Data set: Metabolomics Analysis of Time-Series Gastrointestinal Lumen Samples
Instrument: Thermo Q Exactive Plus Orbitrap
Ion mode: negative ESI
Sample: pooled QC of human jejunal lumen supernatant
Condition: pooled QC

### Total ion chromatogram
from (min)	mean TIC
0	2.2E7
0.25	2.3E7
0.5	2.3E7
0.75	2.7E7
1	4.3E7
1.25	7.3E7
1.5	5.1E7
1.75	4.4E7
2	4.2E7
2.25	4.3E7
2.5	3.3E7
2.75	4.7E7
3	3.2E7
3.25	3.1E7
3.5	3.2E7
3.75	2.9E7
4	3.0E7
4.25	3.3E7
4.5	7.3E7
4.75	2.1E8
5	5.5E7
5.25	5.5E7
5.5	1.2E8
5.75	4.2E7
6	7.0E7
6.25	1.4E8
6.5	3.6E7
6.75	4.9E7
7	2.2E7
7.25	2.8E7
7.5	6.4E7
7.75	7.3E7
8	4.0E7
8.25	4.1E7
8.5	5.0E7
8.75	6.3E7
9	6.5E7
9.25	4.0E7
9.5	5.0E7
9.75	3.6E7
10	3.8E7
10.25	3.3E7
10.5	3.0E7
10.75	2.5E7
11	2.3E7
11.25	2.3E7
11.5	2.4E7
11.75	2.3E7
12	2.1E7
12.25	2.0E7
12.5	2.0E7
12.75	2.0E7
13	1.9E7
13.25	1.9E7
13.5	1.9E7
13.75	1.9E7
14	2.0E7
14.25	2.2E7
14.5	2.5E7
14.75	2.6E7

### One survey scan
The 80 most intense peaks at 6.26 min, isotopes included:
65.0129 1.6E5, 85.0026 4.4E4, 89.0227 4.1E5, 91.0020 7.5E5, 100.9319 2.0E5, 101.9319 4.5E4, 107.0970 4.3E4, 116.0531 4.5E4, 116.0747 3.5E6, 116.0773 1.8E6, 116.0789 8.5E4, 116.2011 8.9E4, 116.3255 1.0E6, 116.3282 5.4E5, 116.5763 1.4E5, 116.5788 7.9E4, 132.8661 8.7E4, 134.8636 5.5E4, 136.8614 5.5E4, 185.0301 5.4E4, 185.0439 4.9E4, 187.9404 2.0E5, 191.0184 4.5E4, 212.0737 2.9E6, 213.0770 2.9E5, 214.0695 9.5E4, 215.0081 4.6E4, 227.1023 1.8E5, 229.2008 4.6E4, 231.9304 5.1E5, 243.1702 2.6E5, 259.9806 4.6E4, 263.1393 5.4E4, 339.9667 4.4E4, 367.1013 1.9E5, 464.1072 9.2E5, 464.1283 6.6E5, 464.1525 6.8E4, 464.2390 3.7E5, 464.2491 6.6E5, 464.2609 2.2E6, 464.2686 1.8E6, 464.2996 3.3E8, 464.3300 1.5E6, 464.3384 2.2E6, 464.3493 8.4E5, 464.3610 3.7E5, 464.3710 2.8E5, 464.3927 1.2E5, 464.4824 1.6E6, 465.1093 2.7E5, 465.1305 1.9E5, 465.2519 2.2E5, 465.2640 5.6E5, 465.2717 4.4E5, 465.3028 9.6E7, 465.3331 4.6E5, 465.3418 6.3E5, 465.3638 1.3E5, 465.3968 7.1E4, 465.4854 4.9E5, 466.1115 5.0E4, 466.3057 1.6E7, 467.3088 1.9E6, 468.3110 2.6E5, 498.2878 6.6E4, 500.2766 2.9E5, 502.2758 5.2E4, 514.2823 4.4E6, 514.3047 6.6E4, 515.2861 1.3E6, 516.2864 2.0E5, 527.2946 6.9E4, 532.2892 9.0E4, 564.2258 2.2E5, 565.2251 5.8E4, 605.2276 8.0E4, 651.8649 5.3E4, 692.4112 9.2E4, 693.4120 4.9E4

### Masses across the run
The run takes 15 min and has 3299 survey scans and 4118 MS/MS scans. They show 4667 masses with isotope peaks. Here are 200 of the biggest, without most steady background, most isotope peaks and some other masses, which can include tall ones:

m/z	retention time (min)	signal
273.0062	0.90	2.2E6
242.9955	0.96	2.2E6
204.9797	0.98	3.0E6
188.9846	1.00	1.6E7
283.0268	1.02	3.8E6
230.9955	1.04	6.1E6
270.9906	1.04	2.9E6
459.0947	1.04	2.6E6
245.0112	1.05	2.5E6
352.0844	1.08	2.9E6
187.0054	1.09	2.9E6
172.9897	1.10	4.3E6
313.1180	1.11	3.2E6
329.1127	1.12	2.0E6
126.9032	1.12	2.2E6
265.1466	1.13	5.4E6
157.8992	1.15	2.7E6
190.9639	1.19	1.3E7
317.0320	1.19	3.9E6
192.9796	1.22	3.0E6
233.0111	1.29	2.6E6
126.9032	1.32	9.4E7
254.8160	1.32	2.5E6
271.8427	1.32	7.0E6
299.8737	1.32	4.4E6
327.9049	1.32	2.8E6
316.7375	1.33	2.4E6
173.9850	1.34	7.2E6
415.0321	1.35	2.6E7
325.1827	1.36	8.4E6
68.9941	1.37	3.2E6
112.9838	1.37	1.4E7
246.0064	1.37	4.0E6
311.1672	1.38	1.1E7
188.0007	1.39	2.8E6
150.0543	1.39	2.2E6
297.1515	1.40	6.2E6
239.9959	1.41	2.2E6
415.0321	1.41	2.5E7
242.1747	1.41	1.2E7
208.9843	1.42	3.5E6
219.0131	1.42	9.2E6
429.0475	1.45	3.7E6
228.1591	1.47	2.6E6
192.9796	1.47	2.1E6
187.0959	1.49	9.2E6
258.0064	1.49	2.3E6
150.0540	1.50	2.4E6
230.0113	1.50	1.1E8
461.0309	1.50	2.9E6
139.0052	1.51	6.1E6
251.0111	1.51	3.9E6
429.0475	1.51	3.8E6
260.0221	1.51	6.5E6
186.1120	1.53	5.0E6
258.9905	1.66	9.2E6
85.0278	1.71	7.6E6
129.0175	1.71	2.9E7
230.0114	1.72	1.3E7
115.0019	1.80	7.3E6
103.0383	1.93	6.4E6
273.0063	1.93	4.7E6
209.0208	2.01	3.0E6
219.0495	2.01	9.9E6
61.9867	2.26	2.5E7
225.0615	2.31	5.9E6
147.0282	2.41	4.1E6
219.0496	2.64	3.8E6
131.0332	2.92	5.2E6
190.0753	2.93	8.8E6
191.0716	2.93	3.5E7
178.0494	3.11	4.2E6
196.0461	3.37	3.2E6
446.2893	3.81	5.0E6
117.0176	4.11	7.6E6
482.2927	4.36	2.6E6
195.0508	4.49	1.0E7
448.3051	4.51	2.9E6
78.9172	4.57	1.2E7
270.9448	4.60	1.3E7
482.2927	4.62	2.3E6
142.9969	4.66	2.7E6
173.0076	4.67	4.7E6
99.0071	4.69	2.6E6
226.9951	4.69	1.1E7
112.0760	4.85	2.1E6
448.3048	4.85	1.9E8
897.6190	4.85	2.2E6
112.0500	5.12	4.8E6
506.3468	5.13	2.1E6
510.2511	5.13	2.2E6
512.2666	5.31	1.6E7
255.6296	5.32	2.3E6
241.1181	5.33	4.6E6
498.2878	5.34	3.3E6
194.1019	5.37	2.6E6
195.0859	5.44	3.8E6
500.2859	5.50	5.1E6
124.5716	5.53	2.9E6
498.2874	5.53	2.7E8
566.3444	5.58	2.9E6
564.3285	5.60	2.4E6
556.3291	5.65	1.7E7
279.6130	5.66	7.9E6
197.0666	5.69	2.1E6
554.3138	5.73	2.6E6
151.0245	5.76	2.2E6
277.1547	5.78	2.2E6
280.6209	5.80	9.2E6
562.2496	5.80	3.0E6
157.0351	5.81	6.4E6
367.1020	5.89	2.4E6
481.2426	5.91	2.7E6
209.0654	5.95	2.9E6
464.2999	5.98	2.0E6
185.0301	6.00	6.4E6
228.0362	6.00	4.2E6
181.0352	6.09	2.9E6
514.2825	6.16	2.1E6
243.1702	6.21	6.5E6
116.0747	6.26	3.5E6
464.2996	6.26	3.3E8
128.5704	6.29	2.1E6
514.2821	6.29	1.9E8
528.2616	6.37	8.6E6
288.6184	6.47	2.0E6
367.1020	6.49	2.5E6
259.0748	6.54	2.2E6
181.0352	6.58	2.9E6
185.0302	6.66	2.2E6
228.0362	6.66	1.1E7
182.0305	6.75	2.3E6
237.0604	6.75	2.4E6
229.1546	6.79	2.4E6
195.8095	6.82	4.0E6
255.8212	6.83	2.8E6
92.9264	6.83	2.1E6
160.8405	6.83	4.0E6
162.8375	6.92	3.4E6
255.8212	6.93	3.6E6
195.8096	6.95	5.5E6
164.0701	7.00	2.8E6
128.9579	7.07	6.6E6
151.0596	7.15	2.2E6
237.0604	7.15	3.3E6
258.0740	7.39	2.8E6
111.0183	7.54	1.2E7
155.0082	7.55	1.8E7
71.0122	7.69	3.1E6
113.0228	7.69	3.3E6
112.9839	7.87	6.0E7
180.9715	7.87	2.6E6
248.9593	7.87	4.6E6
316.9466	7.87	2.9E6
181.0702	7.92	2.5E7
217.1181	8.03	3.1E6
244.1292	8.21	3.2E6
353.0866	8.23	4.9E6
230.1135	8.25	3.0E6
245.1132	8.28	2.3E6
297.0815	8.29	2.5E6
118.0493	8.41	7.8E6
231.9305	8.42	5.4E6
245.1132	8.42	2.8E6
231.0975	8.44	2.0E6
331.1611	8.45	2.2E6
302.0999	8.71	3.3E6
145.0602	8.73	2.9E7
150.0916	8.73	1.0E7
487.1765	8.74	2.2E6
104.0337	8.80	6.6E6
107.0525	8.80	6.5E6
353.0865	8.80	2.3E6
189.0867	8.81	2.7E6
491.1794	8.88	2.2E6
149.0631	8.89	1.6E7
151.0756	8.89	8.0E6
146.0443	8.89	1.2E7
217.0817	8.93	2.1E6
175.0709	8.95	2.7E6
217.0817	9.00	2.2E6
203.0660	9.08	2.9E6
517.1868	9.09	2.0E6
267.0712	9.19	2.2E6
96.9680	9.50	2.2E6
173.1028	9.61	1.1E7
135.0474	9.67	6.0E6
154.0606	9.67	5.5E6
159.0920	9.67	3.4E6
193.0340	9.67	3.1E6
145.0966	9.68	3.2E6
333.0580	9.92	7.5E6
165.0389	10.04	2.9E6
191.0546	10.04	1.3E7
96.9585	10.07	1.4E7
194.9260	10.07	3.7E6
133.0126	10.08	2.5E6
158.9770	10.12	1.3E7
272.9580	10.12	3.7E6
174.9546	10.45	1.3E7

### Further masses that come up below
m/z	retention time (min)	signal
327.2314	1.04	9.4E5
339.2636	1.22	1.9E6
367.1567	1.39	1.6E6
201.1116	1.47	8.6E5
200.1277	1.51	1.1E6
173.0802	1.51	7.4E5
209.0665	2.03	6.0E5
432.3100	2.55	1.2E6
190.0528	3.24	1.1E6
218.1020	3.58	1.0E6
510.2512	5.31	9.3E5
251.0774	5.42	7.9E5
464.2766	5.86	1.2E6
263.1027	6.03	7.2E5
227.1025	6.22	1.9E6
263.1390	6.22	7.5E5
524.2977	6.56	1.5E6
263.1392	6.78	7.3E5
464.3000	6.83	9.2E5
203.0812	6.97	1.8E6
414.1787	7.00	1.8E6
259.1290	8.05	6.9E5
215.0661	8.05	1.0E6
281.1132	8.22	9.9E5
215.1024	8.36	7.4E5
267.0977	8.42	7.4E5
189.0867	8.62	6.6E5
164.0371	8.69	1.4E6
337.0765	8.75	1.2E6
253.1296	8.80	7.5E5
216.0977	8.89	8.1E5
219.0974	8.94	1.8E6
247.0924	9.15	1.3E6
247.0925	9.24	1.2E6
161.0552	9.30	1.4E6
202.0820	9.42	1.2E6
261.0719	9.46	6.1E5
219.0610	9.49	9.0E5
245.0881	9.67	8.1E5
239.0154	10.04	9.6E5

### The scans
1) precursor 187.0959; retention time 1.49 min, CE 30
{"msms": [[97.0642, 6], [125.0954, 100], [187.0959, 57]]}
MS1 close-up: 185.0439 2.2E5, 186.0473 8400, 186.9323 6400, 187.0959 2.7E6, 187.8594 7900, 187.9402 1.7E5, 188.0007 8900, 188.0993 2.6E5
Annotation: Putatively Azelaic acid (C9H16O4, [M-H]-): O=C(O)CCCCCCCC(=O)O Shorthand FA 9:1;O2.
Fragment ions: 187.0959 = precursor; 125.0954 = C8H13O- (loss of CH2O3); 97.0642 = C6H9O- (loss of C3H6O3)

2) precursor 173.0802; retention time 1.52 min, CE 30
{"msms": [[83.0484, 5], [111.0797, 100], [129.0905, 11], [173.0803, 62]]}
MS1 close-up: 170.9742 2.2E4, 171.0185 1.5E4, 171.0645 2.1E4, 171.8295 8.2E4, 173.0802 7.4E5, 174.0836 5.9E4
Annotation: [M-H]- of C8H14O4, probably Suberic acid, O=C(O)CCCCCCC(=O)O. Estimated probability 0.82.
Fragment ions: 173.0803 = precursor; 129.0905 = C7H13O2- (loss of CO2); 111.0797 = C7H11O- (loss of CH2O3); 83.0484 = C5H7O- (loss of C3H6O3)
Structure candidates for C8H14O4 [M-H]-, most likely first: Suberic acid, O=C(O)CCCCCCC(=O)O 0.82; not listed 0.18

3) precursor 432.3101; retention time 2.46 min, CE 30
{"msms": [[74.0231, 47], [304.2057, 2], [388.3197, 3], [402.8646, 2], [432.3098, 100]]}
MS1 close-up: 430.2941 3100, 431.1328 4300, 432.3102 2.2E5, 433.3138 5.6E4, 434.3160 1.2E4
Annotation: Likely Glycolithocholic acid, CC(CCC(=O)NCC(=O)O)C1CCC2C3CCC4CC(O)CCC4(C)C3CCC12C or a close isomer (C26H43NO4, [M-H]-). Estimated probability 0.75.
Fragment ions: 432.3098 = precursor; 388.3197 = C25H42NO2- (loss of CO2); 74.0231 = C2H4NO2-
Structure candidates for C26H43NO4 [M-H]-, most likely first: Glycolithocholic acid, CC(CCC(=O)NCC(=O)O)C1CCC2C3CCC4CC(O)CCC4(C)C3CCC12C 0.21; CC(CC(O)C(=O)NCC(=O)O)C1CCC2C3CCC4CCCCC4(C)C3CCC12C 0.07; not listed 0.72

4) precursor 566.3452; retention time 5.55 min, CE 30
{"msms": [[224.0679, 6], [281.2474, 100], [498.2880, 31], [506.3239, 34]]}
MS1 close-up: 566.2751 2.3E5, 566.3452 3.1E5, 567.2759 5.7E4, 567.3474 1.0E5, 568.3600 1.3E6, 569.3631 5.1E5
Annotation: Fragments are those of a lysophosphatidylcholine. Mass fits LPC 18:1, C26H52NO7P, as [M+HCOO]-.
Fragment ions: 281.2474 = C18H33O2-

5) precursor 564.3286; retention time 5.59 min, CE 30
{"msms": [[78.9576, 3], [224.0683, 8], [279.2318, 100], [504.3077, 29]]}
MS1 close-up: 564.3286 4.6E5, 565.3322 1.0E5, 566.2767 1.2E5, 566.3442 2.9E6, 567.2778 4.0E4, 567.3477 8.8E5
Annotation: LPC 18:2, C26H50NO7P, [M+HCOO]-; lysophosphatidylcholine by its class-specific fragments. The chain is known only by its carbons and double bonds.
Fragment ions: 504.3077 = C25H47NO7P- (loss of C2H4O2); 279.2318 = C18H31O2-

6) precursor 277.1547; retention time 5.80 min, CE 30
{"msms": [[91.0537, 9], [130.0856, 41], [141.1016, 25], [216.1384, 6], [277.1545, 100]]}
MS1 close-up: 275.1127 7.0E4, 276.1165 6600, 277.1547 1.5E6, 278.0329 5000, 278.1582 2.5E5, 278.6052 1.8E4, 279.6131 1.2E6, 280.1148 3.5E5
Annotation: [M-H]- of C15H22N2O3; a weak lead is H-Phe-Leu-OH, CC(C)CC(NC(=O)C(N)Cc1ccccc1)C(=O)O or something close to it. Estimated probability 0.68.
Fragment ions: 277.1545 = precursor; 216.1384 = C14H18NO- (loss of CH3NO2); 141.1016 = C7H13N2O- (loss of C8H8O2); 130.0856 = C6H12NO2- (loss of C9H9NO); 91.0537 = C7H7- (loss of C8H14N2O3)
Structure candidates for C15H22N2O3 [M-H]-, most likely first: H-Phe-Leu-OH, CC(C)CC(NC(=O)C(N)Cc1ccccc1)C(=O)O 0.18; Phenylalanylisoleucine, CCC(C)C(NC(=O)C(N)Cc1ccccc1)C(=O)O 0.12; not listed 0.70

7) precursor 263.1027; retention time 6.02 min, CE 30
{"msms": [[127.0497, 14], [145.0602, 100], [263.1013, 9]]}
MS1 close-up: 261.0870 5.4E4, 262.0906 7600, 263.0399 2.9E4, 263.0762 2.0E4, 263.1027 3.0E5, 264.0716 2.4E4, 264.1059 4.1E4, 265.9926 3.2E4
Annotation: [M-H]- of C13H16N2O4, probably Phenylacetylglutamine, NC(=O)CCC(NC(=O)Cc1ccccc1)C(=O)O. Estimated probability 0.82.
Fragment ions: 263.1013 = precursor; 145.0602 = C5H9N2O3- (loss of C8H6O); 127.0497 = C5H7N2O2- (loss of C8H8O2)
Structure candidates for C13H16N2O4 [M-H]-, most likely first: Phenylacetylglutamine, NC(=O)CCC(NC(=O)Cc1ccccc1)C(=O)O 0.82; not listed 0.18

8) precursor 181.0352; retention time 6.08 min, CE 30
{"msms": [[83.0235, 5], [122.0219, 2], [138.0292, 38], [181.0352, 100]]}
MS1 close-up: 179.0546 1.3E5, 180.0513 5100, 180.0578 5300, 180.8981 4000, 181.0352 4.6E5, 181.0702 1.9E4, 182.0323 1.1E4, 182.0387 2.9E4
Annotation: [M-H]- of C6H6N4O3; best candidate, uncertain: 1-methyluric acid, Cn1c(=O)[nH]c2[nH]c(=O)[nH]c2c1=O. Estimated probability 0.59.
Fragment ions: 181.0352 = precursor; 138.0292 = C5H4N3O2- (loss of HNCO); 83.0235 = C3H3N2O- (loss of C3H2N2O2)
Structure candidates for C6H6N4O3 [M-H]-, most likely first: 1-methyluric acid, Cn1c(=O)[nH]c2[nH]c(=O)[nH]c2c1=O 0.59; 9-Methyluric acid, Cn1c(=O)[nH]c2c(=O)[nH]c(=O)[nH]c21 0.03; not listed 0.38

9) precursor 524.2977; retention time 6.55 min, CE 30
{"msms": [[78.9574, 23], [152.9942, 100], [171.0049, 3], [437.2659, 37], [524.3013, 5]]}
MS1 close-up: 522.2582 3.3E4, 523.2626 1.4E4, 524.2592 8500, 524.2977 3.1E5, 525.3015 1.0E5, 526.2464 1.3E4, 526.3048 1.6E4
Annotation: LPS 18:0, C24H48NO9P, [M-H]- (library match).
Fragment ions: 171.0049 = C3H8O6P-; 152.9942 = C3H6O5P-; 78.9574 = O3P-

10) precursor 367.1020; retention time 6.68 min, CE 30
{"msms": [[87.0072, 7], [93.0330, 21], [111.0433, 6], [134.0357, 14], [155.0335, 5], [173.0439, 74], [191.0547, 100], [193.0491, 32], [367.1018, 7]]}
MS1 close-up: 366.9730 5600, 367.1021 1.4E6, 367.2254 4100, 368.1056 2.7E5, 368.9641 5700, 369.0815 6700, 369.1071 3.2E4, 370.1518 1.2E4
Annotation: Neutral formula C17H20O9 ([M-H]-); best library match 3-O-Feruloylquinic acid, SMILES C1(O)C(O)CC(O)(C(=O)O)CC1OC(=O)C=Cc1ccc(O)c(OC)c1.
Fragment ions: 367.1018 = precursor; 193.0491 = C10H9O4- (loss of C7H10O5); 191.0547 = C7H11O6- quinate; 173.0439 = C7H9O5- (loss of C10H10O4); 155.0335 = C7H7O4-; 134.0357 = C8H6O2-•; 111.0433 = C6H7O2-; 93.0330 = C6H5O-; 87.0072 = C3H3O3-

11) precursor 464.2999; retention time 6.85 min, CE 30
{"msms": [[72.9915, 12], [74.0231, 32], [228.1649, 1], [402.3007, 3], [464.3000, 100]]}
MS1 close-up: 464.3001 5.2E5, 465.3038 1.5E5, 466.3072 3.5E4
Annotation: [M-H]- of C26H43NO6; best candidate, uncertain: glycocholic acid, CC(CCC(=O)NCC(=O)O)C1CCC2C3C(O)CC4CC(O)CCC4(C)C3CC(O)C12C. Estimated probability 0.60.
Fragment ions: 464.3000 = precursor; 74.0231 = C2H4NO2-; 72.9915 = C2HO3-
Structure candidates for C26H43NO6 [M-H]-, most likely first: glycocholic acid, CC(CCC(=O)NCC(=O)O)C1CCC2C3C(O)CC4CC(O)CCC4(C)C3CC(O)C12C 0.60; glycohyocholic acid, CC(CCC(=O)NCC(=O)O)C1CCC2C3C(O)C(O)C4CC(O)CCC4(C)C3CCC12C 0.04; not listed 0.36

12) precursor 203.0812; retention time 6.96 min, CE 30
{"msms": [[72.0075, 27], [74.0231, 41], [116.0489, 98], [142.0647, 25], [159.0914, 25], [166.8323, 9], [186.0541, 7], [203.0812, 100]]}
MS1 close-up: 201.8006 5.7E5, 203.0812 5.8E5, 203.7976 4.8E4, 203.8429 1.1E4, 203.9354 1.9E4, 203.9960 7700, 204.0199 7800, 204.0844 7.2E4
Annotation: [M-H]- of Tryptophan (C11H12N2O2); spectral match. NC(Cc1c[nH]c2ccccc12)C(=O)O.
Fragment ions: 203.0812 = precursor; 186.0541 = C11H8NO2- (loss of NH3); 159.0914 = C10H11N2- (loss of CO2); 142.0647 = C10H8N- (loss of CH3NO2); 116.0489 = C8H6N- (loss of C3H5NO2); 74.0231 = C2H4NO2- glycinate; 72.0075 = C2H2NO2- (loss of C9H9N)

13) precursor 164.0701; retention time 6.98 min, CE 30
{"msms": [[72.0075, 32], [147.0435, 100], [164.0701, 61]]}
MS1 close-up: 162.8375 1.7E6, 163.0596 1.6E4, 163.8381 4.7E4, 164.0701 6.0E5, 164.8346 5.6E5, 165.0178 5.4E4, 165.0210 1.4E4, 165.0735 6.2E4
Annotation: [M-H]- of C9H11NO2: Phenylalanine, NC(Cc1ccccc1)C(=O)O. Estimated probability 0.97.
Fragment ions: 164.0701 = precursor; 147.0435 = C9H7O2- (loss of NH3); 72.0075 = C2H2NO2- (loss of C7H8)
Structure candidates for C9H11NO2 [M-H]-, most likely first: Phenylalanine, NC(Cc1ccccc1)C(=O)O 0.97; not listed 0.03

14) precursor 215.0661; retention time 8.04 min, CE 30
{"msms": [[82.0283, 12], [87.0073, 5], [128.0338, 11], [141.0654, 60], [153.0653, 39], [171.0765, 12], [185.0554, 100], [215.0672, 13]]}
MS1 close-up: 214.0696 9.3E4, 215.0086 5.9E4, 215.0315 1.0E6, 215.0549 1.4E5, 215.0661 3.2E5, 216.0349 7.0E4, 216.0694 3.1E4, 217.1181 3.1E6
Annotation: Likely O=C1CCC(C(=O)NC(CO)C(=O)O)N1 or a close isomer (C8H12N2O5, [M-H]-). Estimated probability 0.71. The spectrum may be mixed.
Fragment ions: 215.0672 = precursor; 185.0554 = C7H9N2O4- (loss of CH2O); 171.0765 = C7H11N2O3- (loss of CO2); 153.0653 = C7H9N2O2- (loss of CH2O3); 141.0654 = C6H9N2O2- (loss of C2H2O3); 128.0338 = C5H6NO3- (loss of C3H5NO2); 87.0073 = C3H3O3- (loss of C5H8N2O2); 82.0283 = C4H4NO- (loss of C4H7NO4)

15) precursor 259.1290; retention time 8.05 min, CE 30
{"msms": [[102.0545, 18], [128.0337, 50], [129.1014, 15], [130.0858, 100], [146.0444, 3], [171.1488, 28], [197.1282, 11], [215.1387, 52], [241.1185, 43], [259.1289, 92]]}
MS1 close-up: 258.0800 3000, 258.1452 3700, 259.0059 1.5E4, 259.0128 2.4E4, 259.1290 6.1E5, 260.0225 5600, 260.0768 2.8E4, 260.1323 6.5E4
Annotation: [M-H]- of C11H20N2O5; a weak lead is Leu-Glu, CC(C)CC(N)C(=O)NC(CCC(=O)O)C(=O)O or something close to it. Estimated probability 0.69.
Fragment ions: 259.1289 = precursor; 241.1185 = C11H17N2O4- (loss of H2O); 215.1387 = C10H19N2O3- (loss of CO2); 197.1282 = C10H17N2O2- (loss of CH2O3); 171.1488 = C9H19N2O- (loss of C2O4); 130.0858 = C6H12NO2- (loss of C5H7NO3); 129.1014 = C6H13N2O- (loss of C5H6O4); 128.0337 = C5H6NO3- (loss of C6H13NO2); 102.0545 = C4H8NO2- (loss of C7H11NO3)
Structure candidates for C11H20N2O5 [M-H]-, most likely first: Leu-Glu, CC(C)CC(N)C(=O)NC(CCC(=O)O)C(=O)O 0.10; Isoleucylglutamate, CCC(C)C(N)C(=O)NC(CCC(=O)O)C(=O)O 0.07; not listed 0.83

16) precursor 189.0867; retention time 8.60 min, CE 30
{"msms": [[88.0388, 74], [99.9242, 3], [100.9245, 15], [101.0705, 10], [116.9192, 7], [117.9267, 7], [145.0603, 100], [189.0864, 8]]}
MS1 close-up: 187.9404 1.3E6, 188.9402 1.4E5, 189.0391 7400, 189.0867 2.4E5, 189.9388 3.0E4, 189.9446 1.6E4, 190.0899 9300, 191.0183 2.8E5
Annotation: [M-H]- of C7H14N2O4; a weak lead is H-thr-ala-oh, CC(NC(=O)C(N)C(C)O)C(=O)O or something close to it. Estimated probability 0.56.
Fragment ions: 189.0864 = precursor; 145.0603 = C5H9N2O3- (loss of C2H4O); 101.0705 = C4H9N2O- (loss of C3H4O3); 88.0388 = C3H6NO2- (loss of C4H7NO2)

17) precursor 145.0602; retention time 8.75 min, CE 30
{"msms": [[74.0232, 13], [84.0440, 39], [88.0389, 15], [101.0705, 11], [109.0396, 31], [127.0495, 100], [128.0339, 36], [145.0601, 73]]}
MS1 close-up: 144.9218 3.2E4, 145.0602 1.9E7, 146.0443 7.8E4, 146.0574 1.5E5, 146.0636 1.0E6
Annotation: Neutral formula C5H10N2O3 ([M-H]-); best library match Glutamine, SMILES NC(=O)CCC(N)C(=O)O.
Fragment ions: 145.0601 = precursor; 128.0339 = C5H6NO3- (loss of NH3); 127.0495 = C5H7N2O2- (loss of H2O); 109.0396 = C5H5N2O- (loss of 2 H2O); 101.0705 = C4H9N2O- (loss of CO2); 84.0440 = C4H6NO- (loss of CH3NO2); 74.0232 = C2H4NO2- glycinate

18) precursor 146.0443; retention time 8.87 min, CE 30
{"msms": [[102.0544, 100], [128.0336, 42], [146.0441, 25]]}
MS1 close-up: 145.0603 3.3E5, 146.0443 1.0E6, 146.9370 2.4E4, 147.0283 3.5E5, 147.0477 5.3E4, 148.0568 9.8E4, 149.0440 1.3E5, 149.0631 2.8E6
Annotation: [M-H]- of C5H9NO4: glutamic acid, NC(CCC(=O)O)C(=O)O. Estimated probability 0.96.
Fragment ions: 146.0441 = precursor; 128.0336 = C5H6NO3- (loss of H2O); 102.0544 = C4H8NO2- (loss of CO2)
Structure candidates for C5H9NO4 [M-H]-, most likely first: glutamic acid, NC(CCC(=O)O)C(=O)O 0.96; not listed 0.04

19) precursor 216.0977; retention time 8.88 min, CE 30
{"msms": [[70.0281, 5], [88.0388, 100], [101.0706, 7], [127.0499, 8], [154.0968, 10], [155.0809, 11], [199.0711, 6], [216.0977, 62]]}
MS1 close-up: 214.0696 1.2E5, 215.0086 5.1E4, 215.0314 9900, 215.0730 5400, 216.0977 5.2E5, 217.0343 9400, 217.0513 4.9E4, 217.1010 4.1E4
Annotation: [M-H]- of C8H15N3O4; a weak lead is H-Gln-Ala-OH, CC(NC(=O)C(N)CCC(N)=O)C(=O)O or something close to it. Estimated probability 0.68.
Fragment ions: 216.0977 = precursor; 199.0711 = C8H11N2O4- (loss of NH3); 155.0809 = C7H11N2O2- (loss of CH3NO2); 154.0968 = C7H12N3O- (loss of CH2O3); 127.0499 = C5H7N2O2- (loss of C3H7NO2); 101.0706 = C4H9N2O- (loss of C4H5NO3); 88.0388 = C3H6NO2- (loss of C5H8N2O2); 70.0281 = C3H4NO- (loss of C5H10N2O3)

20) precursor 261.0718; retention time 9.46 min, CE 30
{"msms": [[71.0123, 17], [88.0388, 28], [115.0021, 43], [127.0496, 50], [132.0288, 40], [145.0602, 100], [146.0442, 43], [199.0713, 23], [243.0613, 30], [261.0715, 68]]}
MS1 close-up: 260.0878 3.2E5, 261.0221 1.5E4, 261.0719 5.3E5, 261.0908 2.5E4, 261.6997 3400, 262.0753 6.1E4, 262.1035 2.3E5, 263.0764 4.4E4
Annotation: [M-H]- of C9H14N2O7; a weak lead is NC(CCC(=O)O)C(=O)NC(CC(=O)O)C(=O)O or something close to it. Estimated probability 0.61. Likely class: Carboxylic acids and derivatives.
Fragment ions: 261.0715 = precursor; 243.0613 = C9H11N2O6- (loss of H2O); 199.0713 = C8H11N2O4- (loss of CH2O3); 146.0442 = C5H8NO4- (loss of C4H5NO3); 145.0602 = C5H9N2O3- (loss of C4H4O4); 132.0288 = C4H6NO4- (loss of C5H7NO3); 127.0496 = C5H7N2O2- (loss of C4H6O5); 115.0021 = C4H3O4- (loss of C5H10N2O3); 88.0388 = C3H6NO2- (loss of C6H7NO5); 71.0123 = C3H3O2- (loss of C6H10N2O5)

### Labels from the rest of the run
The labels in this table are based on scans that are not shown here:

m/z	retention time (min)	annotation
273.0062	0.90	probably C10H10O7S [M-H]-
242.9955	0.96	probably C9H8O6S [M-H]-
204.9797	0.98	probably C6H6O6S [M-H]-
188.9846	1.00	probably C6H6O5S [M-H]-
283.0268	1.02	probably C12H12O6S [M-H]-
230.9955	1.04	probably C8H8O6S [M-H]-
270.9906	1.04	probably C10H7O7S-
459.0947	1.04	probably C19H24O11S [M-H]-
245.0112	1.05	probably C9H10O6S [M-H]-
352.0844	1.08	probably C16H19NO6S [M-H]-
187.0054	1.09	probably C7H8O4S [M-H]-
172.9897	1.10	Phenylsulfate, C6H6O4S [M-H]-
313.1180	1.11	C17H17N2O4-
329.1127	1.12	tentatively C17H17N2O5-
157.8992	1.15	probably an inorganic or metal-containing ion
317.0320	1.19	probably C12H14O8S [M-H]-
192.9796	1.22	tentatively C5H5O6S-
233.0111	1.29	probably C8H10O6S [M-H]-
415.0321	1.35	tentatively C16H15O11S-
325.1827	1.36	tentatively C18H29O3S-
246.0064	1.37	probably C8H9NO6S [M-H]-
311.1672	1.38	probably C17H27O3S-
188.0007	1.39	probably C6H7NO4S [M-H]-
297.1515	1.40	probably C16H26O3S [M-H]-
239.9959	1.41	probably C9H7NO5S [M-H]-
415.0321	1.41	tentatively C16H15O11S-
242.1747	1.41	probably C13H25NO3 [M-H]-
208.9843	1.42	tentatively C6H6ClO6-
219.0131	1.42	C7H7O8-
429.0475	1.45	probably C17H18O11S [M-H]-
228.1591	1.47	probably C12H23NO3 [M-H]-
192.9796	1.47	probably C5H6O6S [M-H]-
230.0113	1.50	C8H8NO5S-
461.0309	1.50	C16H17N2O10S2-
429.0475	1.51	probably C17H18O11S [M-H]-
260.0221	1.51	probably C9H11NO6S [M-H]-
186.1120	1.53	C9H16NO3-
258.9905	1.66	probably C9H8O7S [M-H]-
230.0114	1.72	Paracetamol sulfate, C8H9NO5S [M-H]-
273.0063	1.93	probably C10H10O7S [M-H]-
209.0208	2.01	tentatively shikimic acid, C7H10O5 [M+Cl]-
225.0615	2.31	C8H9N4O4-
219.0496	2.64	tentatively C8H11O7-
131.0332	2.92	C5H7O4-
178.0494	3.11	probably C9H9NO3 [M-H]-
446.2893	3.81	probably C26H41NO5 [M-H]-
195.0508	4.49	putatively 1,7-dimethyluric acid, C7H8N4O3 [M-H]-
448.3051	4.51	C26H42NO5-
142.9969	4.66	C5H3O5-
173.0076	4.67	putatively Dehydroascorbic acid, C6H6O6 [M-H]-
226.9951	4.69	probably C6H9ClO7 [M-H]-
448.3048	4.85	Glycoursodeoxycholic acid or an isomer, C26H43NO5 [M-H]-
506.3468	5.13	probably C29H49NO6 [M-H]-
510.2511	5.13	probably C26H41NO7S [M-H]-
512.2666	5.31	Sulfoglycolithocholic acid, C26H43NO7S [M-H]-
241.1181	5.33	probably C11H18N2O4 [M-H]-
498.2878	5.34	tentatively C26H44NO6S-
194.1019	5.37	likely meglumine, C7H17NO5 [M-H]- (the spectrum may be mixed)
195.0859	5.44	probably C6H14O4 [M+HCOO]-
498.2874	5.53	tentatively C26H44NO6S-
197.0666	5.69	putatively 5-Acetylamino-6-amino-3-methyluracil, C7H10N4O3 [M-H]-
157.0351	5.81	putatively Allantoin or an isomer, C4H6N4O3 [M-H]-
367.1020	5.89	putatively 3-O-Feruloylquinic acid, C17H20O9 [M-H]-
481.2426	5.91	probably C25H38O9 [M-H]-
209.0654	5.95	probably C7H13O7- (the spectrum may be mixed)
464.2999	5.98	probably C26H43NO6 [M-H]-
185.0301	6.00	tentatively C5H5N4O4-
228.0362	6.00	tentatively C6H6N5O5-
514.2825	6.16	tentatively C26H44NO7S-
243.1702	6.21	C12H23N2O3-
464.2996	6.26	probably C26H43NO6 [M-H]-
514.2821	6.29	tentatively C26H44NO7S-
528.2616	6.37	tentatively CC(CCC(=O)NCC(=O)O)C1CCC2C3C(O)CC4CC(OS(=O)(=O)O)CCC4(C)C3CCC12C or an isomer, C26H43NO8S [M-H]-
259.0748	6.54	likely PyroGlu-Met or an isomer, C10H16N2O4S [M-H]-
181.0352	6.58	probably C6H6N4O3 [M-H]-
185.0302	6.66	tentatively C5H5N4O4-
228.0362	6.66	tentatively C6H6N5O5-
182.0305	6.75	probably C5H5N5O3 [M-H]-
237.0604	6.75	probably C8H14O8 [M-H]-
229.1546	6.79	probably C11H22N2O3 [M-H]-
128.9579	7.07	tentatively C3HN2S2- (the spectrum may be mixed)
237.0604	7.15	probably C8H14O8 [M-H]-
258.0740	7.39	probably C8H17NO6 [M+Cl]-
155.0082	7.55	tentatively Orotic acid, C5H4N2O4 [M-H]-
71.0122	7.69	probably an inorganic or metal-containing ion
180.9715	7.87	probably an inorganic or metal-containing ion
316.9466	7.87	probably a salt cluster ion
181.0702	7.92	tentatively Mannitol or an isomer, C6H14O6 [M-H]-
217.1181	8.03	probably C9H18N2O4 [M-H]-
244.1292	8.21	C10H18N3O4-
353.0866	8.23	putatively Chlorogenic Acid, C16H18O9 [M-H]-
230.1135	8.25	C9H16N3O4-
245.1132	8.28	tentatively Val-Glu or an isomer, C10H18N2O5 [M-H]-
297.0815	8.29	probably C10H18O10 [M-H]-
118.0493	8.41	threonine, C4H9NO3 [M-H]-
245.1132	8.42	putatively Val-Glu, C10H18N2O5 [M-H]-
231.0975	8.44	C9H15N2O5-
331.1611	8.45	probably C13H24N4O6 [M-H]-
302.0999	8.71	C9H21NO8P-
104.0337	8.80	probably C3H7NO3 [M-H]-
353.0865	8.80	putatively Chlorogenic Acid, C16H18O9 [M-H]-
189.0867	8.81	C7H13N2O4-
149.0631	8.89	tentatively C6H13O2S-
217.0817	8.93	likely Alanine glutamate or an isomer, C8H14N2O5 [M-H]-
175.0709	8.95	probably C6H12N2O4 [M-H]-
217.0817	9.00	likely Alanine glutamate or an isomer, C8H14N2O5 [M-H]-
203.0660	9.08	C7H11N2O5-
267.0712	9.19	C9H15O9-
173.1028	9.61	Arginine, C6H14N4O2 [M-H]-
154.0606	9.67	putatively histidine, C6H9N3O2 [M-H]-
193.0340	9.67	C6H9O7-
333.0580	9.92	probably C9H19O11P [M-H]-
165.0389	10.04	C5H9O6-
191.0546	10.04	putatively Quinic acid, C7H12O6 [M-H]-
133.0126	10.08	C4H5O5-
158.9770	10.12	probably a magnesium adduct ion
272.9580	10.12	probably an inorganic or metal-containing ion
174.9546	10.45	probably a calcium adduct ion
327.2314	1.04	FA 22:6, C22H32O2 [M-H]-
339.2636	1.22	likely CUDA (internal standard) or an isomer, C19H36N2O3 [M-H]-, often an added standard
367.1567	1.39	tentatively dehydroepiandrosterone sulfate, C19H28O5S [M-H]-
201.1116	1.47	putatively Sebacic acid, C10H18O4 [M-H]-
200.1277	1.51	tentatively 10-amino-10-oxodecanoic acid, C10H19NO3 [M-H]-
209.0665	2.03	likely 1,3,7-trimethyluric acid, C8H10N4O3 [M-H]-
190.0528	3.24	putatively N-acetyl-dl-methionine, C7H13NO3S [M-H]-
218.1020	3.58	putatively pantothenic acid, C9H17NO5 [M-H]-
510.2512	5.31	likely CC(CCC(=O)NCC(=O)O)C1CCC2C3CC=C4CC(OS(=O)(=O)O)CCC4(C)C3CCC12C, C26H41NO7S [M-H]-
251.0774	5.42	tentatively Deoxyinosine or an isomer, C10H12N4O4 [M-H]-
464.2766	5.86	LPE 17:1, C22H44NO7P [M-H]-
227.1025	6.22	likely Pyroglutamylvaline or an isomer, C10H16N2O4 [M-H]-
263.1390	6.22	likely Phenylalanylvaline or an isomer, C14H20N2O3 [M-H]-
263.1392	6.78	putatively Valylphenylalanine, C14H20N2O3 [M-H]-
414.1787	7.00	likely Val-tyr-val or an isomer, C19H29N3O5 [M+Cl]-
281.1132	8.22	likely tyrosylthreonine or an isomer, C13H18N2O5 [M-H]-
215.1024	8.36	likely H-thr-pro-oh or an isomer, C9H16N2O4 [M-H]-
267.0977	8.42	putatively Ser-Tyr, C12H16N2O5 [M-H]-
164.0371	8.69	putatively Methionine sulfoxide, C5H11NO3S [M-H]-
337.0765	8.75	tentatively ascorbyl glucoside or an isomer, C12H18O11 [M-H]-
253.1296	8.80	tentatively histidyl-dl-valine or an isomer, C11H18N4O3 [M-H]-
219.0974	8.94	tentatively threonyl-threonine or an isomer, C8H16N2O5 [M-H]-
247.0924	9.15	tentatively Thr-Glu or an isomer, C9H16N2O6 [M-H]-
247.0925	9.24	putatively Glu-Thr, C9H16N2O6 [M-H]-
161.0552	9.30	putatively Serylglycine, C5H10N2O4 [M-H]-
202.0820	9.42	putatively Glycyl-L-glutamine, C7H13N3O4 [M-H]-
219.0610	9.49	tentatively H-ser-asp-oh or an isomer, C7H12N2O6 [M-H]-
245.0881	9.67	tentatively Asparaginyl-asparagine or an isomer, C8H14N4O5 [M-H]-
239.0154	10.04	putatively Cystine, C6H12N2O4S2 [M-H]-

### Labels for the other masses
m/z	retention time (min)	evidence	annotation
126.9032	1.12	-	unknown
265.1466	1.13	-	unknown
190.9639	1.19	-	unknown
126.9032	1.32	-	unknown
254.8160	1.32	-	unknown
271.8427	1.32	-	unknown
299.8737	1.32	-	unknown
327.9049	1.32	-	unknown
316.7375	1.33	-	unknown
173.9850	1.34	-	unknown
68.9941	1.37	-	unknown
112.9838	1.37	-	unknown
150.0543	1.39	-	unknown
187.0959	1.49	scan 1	putatively Azelaic acid, C9H16O4 [M-H]-
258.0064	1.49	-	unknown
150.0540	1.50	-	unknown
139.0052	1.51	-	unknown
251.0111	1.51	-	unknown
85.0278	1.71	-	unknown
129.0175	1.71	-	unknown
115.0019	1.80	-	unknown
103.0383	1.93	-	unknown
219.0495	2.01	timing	probably [M+HCOO]- of the molecule that gives 209.0208 (tentatively shikimic acid)
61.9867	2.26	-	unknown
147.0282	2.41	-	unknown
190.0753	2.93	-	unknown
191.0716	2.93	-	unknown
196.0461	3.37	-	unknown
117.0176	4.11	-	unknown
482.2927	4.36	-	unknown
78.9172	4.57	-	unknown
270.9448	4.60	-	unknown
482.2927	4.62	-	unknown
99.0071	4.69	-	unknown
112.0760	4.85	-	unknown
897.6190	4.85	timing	probably [2M-H]- of the molecule that gives 448.3048 (Glycoursodeoxycholic acid or an isomer)
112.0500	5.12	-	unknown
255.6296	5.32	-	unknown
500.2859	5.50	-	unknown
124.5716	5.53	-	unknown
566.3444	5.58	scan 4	LPC 18:1, C26H52NO7P [M+HCOO]-
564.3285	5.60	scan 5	LPC 18:2, C26H50NO7P [M+HCOO]-
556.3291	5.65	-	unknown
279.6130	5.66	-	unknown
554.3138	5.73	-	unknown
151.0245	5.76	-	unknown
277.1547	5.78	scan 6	tentatively H-Phe-Leu-OH or an isomer, C15H22N2O3 [M-H]-
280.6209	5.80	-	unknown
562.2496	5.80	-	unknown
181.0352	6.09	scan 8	tentatively 1-methyluric acid, C6H6N4O3 [M-H]-
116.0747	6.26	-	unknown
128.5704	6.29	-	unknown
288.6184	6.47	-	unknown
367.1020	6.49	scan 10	putatively 3-O-Feruloylquinic acid, C17H20O9 [M-H]-
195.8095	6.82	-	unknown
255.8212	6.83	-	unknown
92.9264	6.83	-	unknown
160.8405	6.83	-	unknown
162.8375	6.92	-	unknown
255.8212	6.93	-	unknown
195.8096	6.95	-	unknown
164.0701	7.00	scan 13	Phenylalanine, C9H11NO2 [M-H]-
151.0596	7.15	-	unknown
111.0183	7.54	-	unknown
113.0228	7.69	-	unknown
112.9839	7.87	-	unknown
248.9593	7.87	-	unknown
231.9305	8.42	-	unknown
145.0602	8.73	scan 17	putatively Glutamine, C5H10N2O3 [M-H]-
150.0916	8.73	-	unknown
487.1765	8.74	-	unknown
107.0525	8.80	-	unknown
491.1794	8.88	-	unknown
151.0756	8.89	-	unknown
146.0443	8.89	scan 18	glutamic acid, C5H9NO4 [M-H]-
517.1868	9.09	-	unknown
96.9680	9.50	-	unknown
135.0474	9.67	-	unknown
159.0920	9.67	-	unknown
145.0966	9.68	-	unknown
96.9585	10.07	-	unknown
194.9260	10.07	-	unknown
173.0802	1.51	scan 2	likely Suberic acid, C8H14O4 [M-H]-
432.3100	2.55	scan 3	likely Glycolithocholic acid or an isomer, C26H43NO4 [M-H]-
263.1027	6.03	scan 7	likely Phenylacetylglutamine, C13H16N2O4 [M-H]-
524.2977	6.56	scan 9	putatively LPS 18:0, C24H48NO9P [M-H]-
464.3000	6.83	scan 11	tentatively glycocholic acid, C26H43NO6 [M-H]-
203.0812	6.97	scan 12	putatively Tryptophan, C11H12N2O2 [M-H]-
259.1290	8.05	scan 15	tentatively Leu-Glu or an isomer, C11H20N2O5 [M-H]-
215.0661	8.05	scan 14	likely O=C1CCC(C(=O)NC(CO)C(=O)O)N1 or an isomer, C8H12N2O5 [M-H]- (the spectrum may be mixed)
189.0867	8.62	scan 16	tentatively H-thr-ala-oh or an isomer, C7H14N2O4 [M-H]-
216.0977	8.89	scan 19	tentatively H-Gln-Ala-OH or an isomer, C8H15N3O4 [M-H]-
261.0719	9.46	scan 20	tentatively NC(CCC(=O)O)C(=O)NC(CC(=O)O)C(=O)O or an isomer, C9H14N2O7 [M-H]-

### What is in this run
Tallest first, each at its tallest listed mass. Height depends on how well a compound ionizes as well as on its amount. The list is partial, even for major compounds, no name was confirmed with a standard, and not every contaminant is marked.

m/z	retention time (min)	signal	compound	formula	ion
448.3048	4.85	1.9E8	Glycoursodeoxycholic acid or an isomer	C26H43NO5	[M-H]-
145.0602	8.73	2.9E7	putatively Glutamine	C5H10N2O3	[M-H]-
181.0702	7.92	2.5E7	tentatively Mannitol or an isomer	C6H14O6	[M-H]-
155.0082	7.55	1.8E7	tentatively Orotic acid	C5H4N2O4	[M-H]-
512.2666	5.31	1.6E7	Sulfoglycolithocholic acid	C26H43NO7S	[M-H]-
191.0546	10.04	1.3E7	putatively Quinic acid	C7H12O6	[M-H]-
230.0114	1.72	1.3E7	Paracetamol sulfate	C8H9NO5S	[M-H]-
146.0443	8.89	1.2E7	glutamic acid	C5H9NO4	[M-H]-
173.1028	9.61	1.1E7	Arginine	C6H14N4O2	[M-H]-
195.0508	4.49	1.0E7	putatively 1,7-dimethyluric acid	C7H8N4O3	[M-H]-
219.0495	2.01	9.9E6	tentatively shikimic acid	C7H10O5	probably [M+HCOO]-
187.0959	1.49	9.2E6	putatively Azelaic acid	C9H16O4	[M-H]-
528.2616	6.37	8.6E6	tentatively CC(CCC(=O)NCC(=O)O)C1CCC2C3C(O)CC4CC(OS(=O)(=O)O)CCC4(C)C3CCC12C or an isomer	C26H43NO8S	[M-H]-
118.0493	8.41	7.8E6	threonine	C4H9NO3	[M-H]-
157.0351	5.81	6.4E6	putatively Allantoin or an isomer	C4H6N4O3	[M-H]-
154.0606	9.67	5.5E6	putatively histidine	C6H9N3O2	[M-H]-
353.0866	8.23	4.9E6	putatively Chlorogenic Acid	C16H18O9	[M-H]-
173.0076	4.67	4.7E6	putatively Dehydroascorbic acid	C6H6O6	[M-H]-
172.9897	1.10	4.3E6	Phenylsulfate	C6H6O4S	[M-H]-
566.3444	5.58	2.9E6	LPC 18:1	C26H52NO7P	[M+HCOO]-
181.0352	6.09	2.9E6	tentatively 1-methyluric acid	C6H6N4O3	[M-H]-
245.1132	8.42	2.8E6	putatively Val-Glu	C10H18N2O5	[M-H]-
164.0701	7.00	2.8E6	Phenylalanine	C9H11NO2	[M-H]-
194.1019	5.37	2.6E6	likely meglumine (the spectrum may be mixed)	C7H17NO5	[M-H]-
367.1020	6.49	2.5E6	putatively 3-O-Feruloylquinic acid	C17H20O9	[M-H]-
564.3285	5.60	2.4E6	LPC 18:2	C26H50NO7P	[M+HCOO]-
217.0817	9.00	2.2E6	likely Alanine glutamate or an isomer	C8H14N2O5	[M-H]-
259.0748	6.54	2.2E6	likely PyroGlu-Met or an isomer	C10H16N2O4S	[M-H]-
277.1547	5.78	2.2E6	tentatively H-Phe-Leu-OH or an isomer	C15H22N2O3	[M-H]-
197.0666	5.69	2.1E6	putatively 5-Acetylamino-6-amino-3-methyluracil	C7H10N4O3	[M-H]-
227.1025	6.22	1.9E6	likely Pyroglutamylvaline or an isomer	C10H16N2O4	[M-H]-
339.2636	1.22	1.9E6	likely CUDA (internal standard) or an isomer, often an added standard	C19H36N2O3	[M-H]-
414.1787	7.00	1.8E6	likely Val-tyr-val or an isomer	C19H29N3O5	[M+Cl]-
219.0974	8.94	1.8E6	tentatively threonyl-threonine or an isomer	C8H16N2O5	[M-H]-
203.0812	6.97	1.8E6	putatively Tryptophan	C11H12N2O2	[M-H]-
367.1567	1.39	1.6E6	tentatively dehydroepiandrosterone sulfate	C19H28O5S	[M-H]-
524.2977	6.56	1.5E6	putatively LPS 18:0	C24H48NO9P	[M-H]-
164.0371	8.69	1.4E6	putatively Methionine sulfoxide	C5H11NO3S	[M-H]-
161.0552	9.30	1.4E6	putatively Serylglycine	C5H10N2O4	[M-H]-
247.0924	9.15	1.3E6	tentatively Thr-Glu or an isomer	C9H16N2O6	[M-H]-
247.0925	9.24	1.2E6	putatively Glu-Thr	C9H16N2O6	[M-H]-
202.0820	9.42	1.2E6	putatively Glycyl-L-glutamine	C7H13N3O4	[M-H]-
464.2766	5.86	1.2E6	LPE 17:1	C22H44NO7P	[M-H]-
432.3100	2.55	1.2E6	likely Glycolithocholic acid or an isomer	C26H43NO4	[M-H]-
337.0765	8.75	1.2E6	tentatively ascorbyl glucoside or an isomer	C12H18O11	[M-H]-
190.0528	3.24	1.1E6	putatively N-acetyl-dl-methionine	C7H13NO3S	[M-H]-
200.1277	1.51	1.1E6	tentatively 10-amino-10-oxodecanoic acid	C10H19NO3	[M-H]-
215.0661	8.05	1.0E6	likely O=C1CCC(C(=O)NC(CO)C(=O)O)N1 or an isomer (the spectrum may be mixed)	C8H12N2O5	[M-H]-
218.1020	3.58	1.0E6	putatively pantothenic acid	C9H17NO5	[M-H]-
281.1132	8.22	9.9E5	likely tyrosylthreonine or an isomer	C13H18N2O5	[M-H]-
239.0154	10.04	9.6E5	putatively Cystine	C6H12N2O4S2	[M-H]-
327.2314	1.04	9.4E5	FA 22:6	C22H32O2	[M-H]-
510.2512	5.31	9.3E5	likely CC(CCC(=O)NCC(=O)O)C1CCC2C3CC=C4CC(OS(=O)(=O)O)CCC4(C)C3CCC12C	C26H41NO7S	[M-H]-
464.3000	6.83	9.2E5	tentatively glycocholic acid	C26H43NO6	[M-H]-
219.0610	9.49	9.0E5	tentatively H-ser-asp-oh or an isomer	C7H12N2O6	[M-H]-
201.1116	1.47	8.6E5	putatively Sebacic acid	C10H18O4	[M-H]-
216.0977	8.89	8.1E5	tentatively H-Gln-Ala-OH or an isomer	C8H15N3O4	[M-H]-
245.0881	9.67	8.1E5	tentatively Asparaginyl-asparagine or an isomer	C8H14N4O5	[M-H]-
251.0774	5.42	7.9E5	tentatively Deoxyinosine or an isomer	C10H12N4O4	[M-H]-
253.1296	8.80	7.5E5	tentatively histidyl-dl-valine or an isomer	C11H18N4O3	[M-H]-
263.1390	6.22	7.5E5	likely Phenylalanylvaline or an isomer	C14H20N2O3	[M-H]-
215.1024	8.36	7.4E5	likely H-thr-pro-oh or an isomer	C9H16N2O4	[M-H]-
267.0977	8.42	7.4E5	putatively Ser-Tyr	C12H16N2O5	[M-H]-
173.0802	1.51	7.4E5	likely Suberic acid	C8H14O4	[M-H]-
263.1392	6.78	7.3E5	putatively Valylphenylalanine	C14H20N2O3	[M-H]-
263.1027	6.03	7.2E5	likely Phenylacetylglutamine	C13H16N2O4	[M-H]-
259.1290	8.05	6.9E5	tentatively Leu-Glu or an isomer	C11H20N2O5	[M-H]-
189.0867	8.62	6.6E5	tentatively H-thr-ala-oh or an isomer	C7H14N2O4	[M-H]-
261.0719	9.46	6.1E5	tentatively NC(CCC(=O)O)C(=O)NC(CC(=O)O)C(=O)O or an isomer	C9H14N2O7	[M-H]-
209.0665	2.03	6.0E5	likely 1,3,7-trimethyluric acid	C8H10N4O3	[M-H]-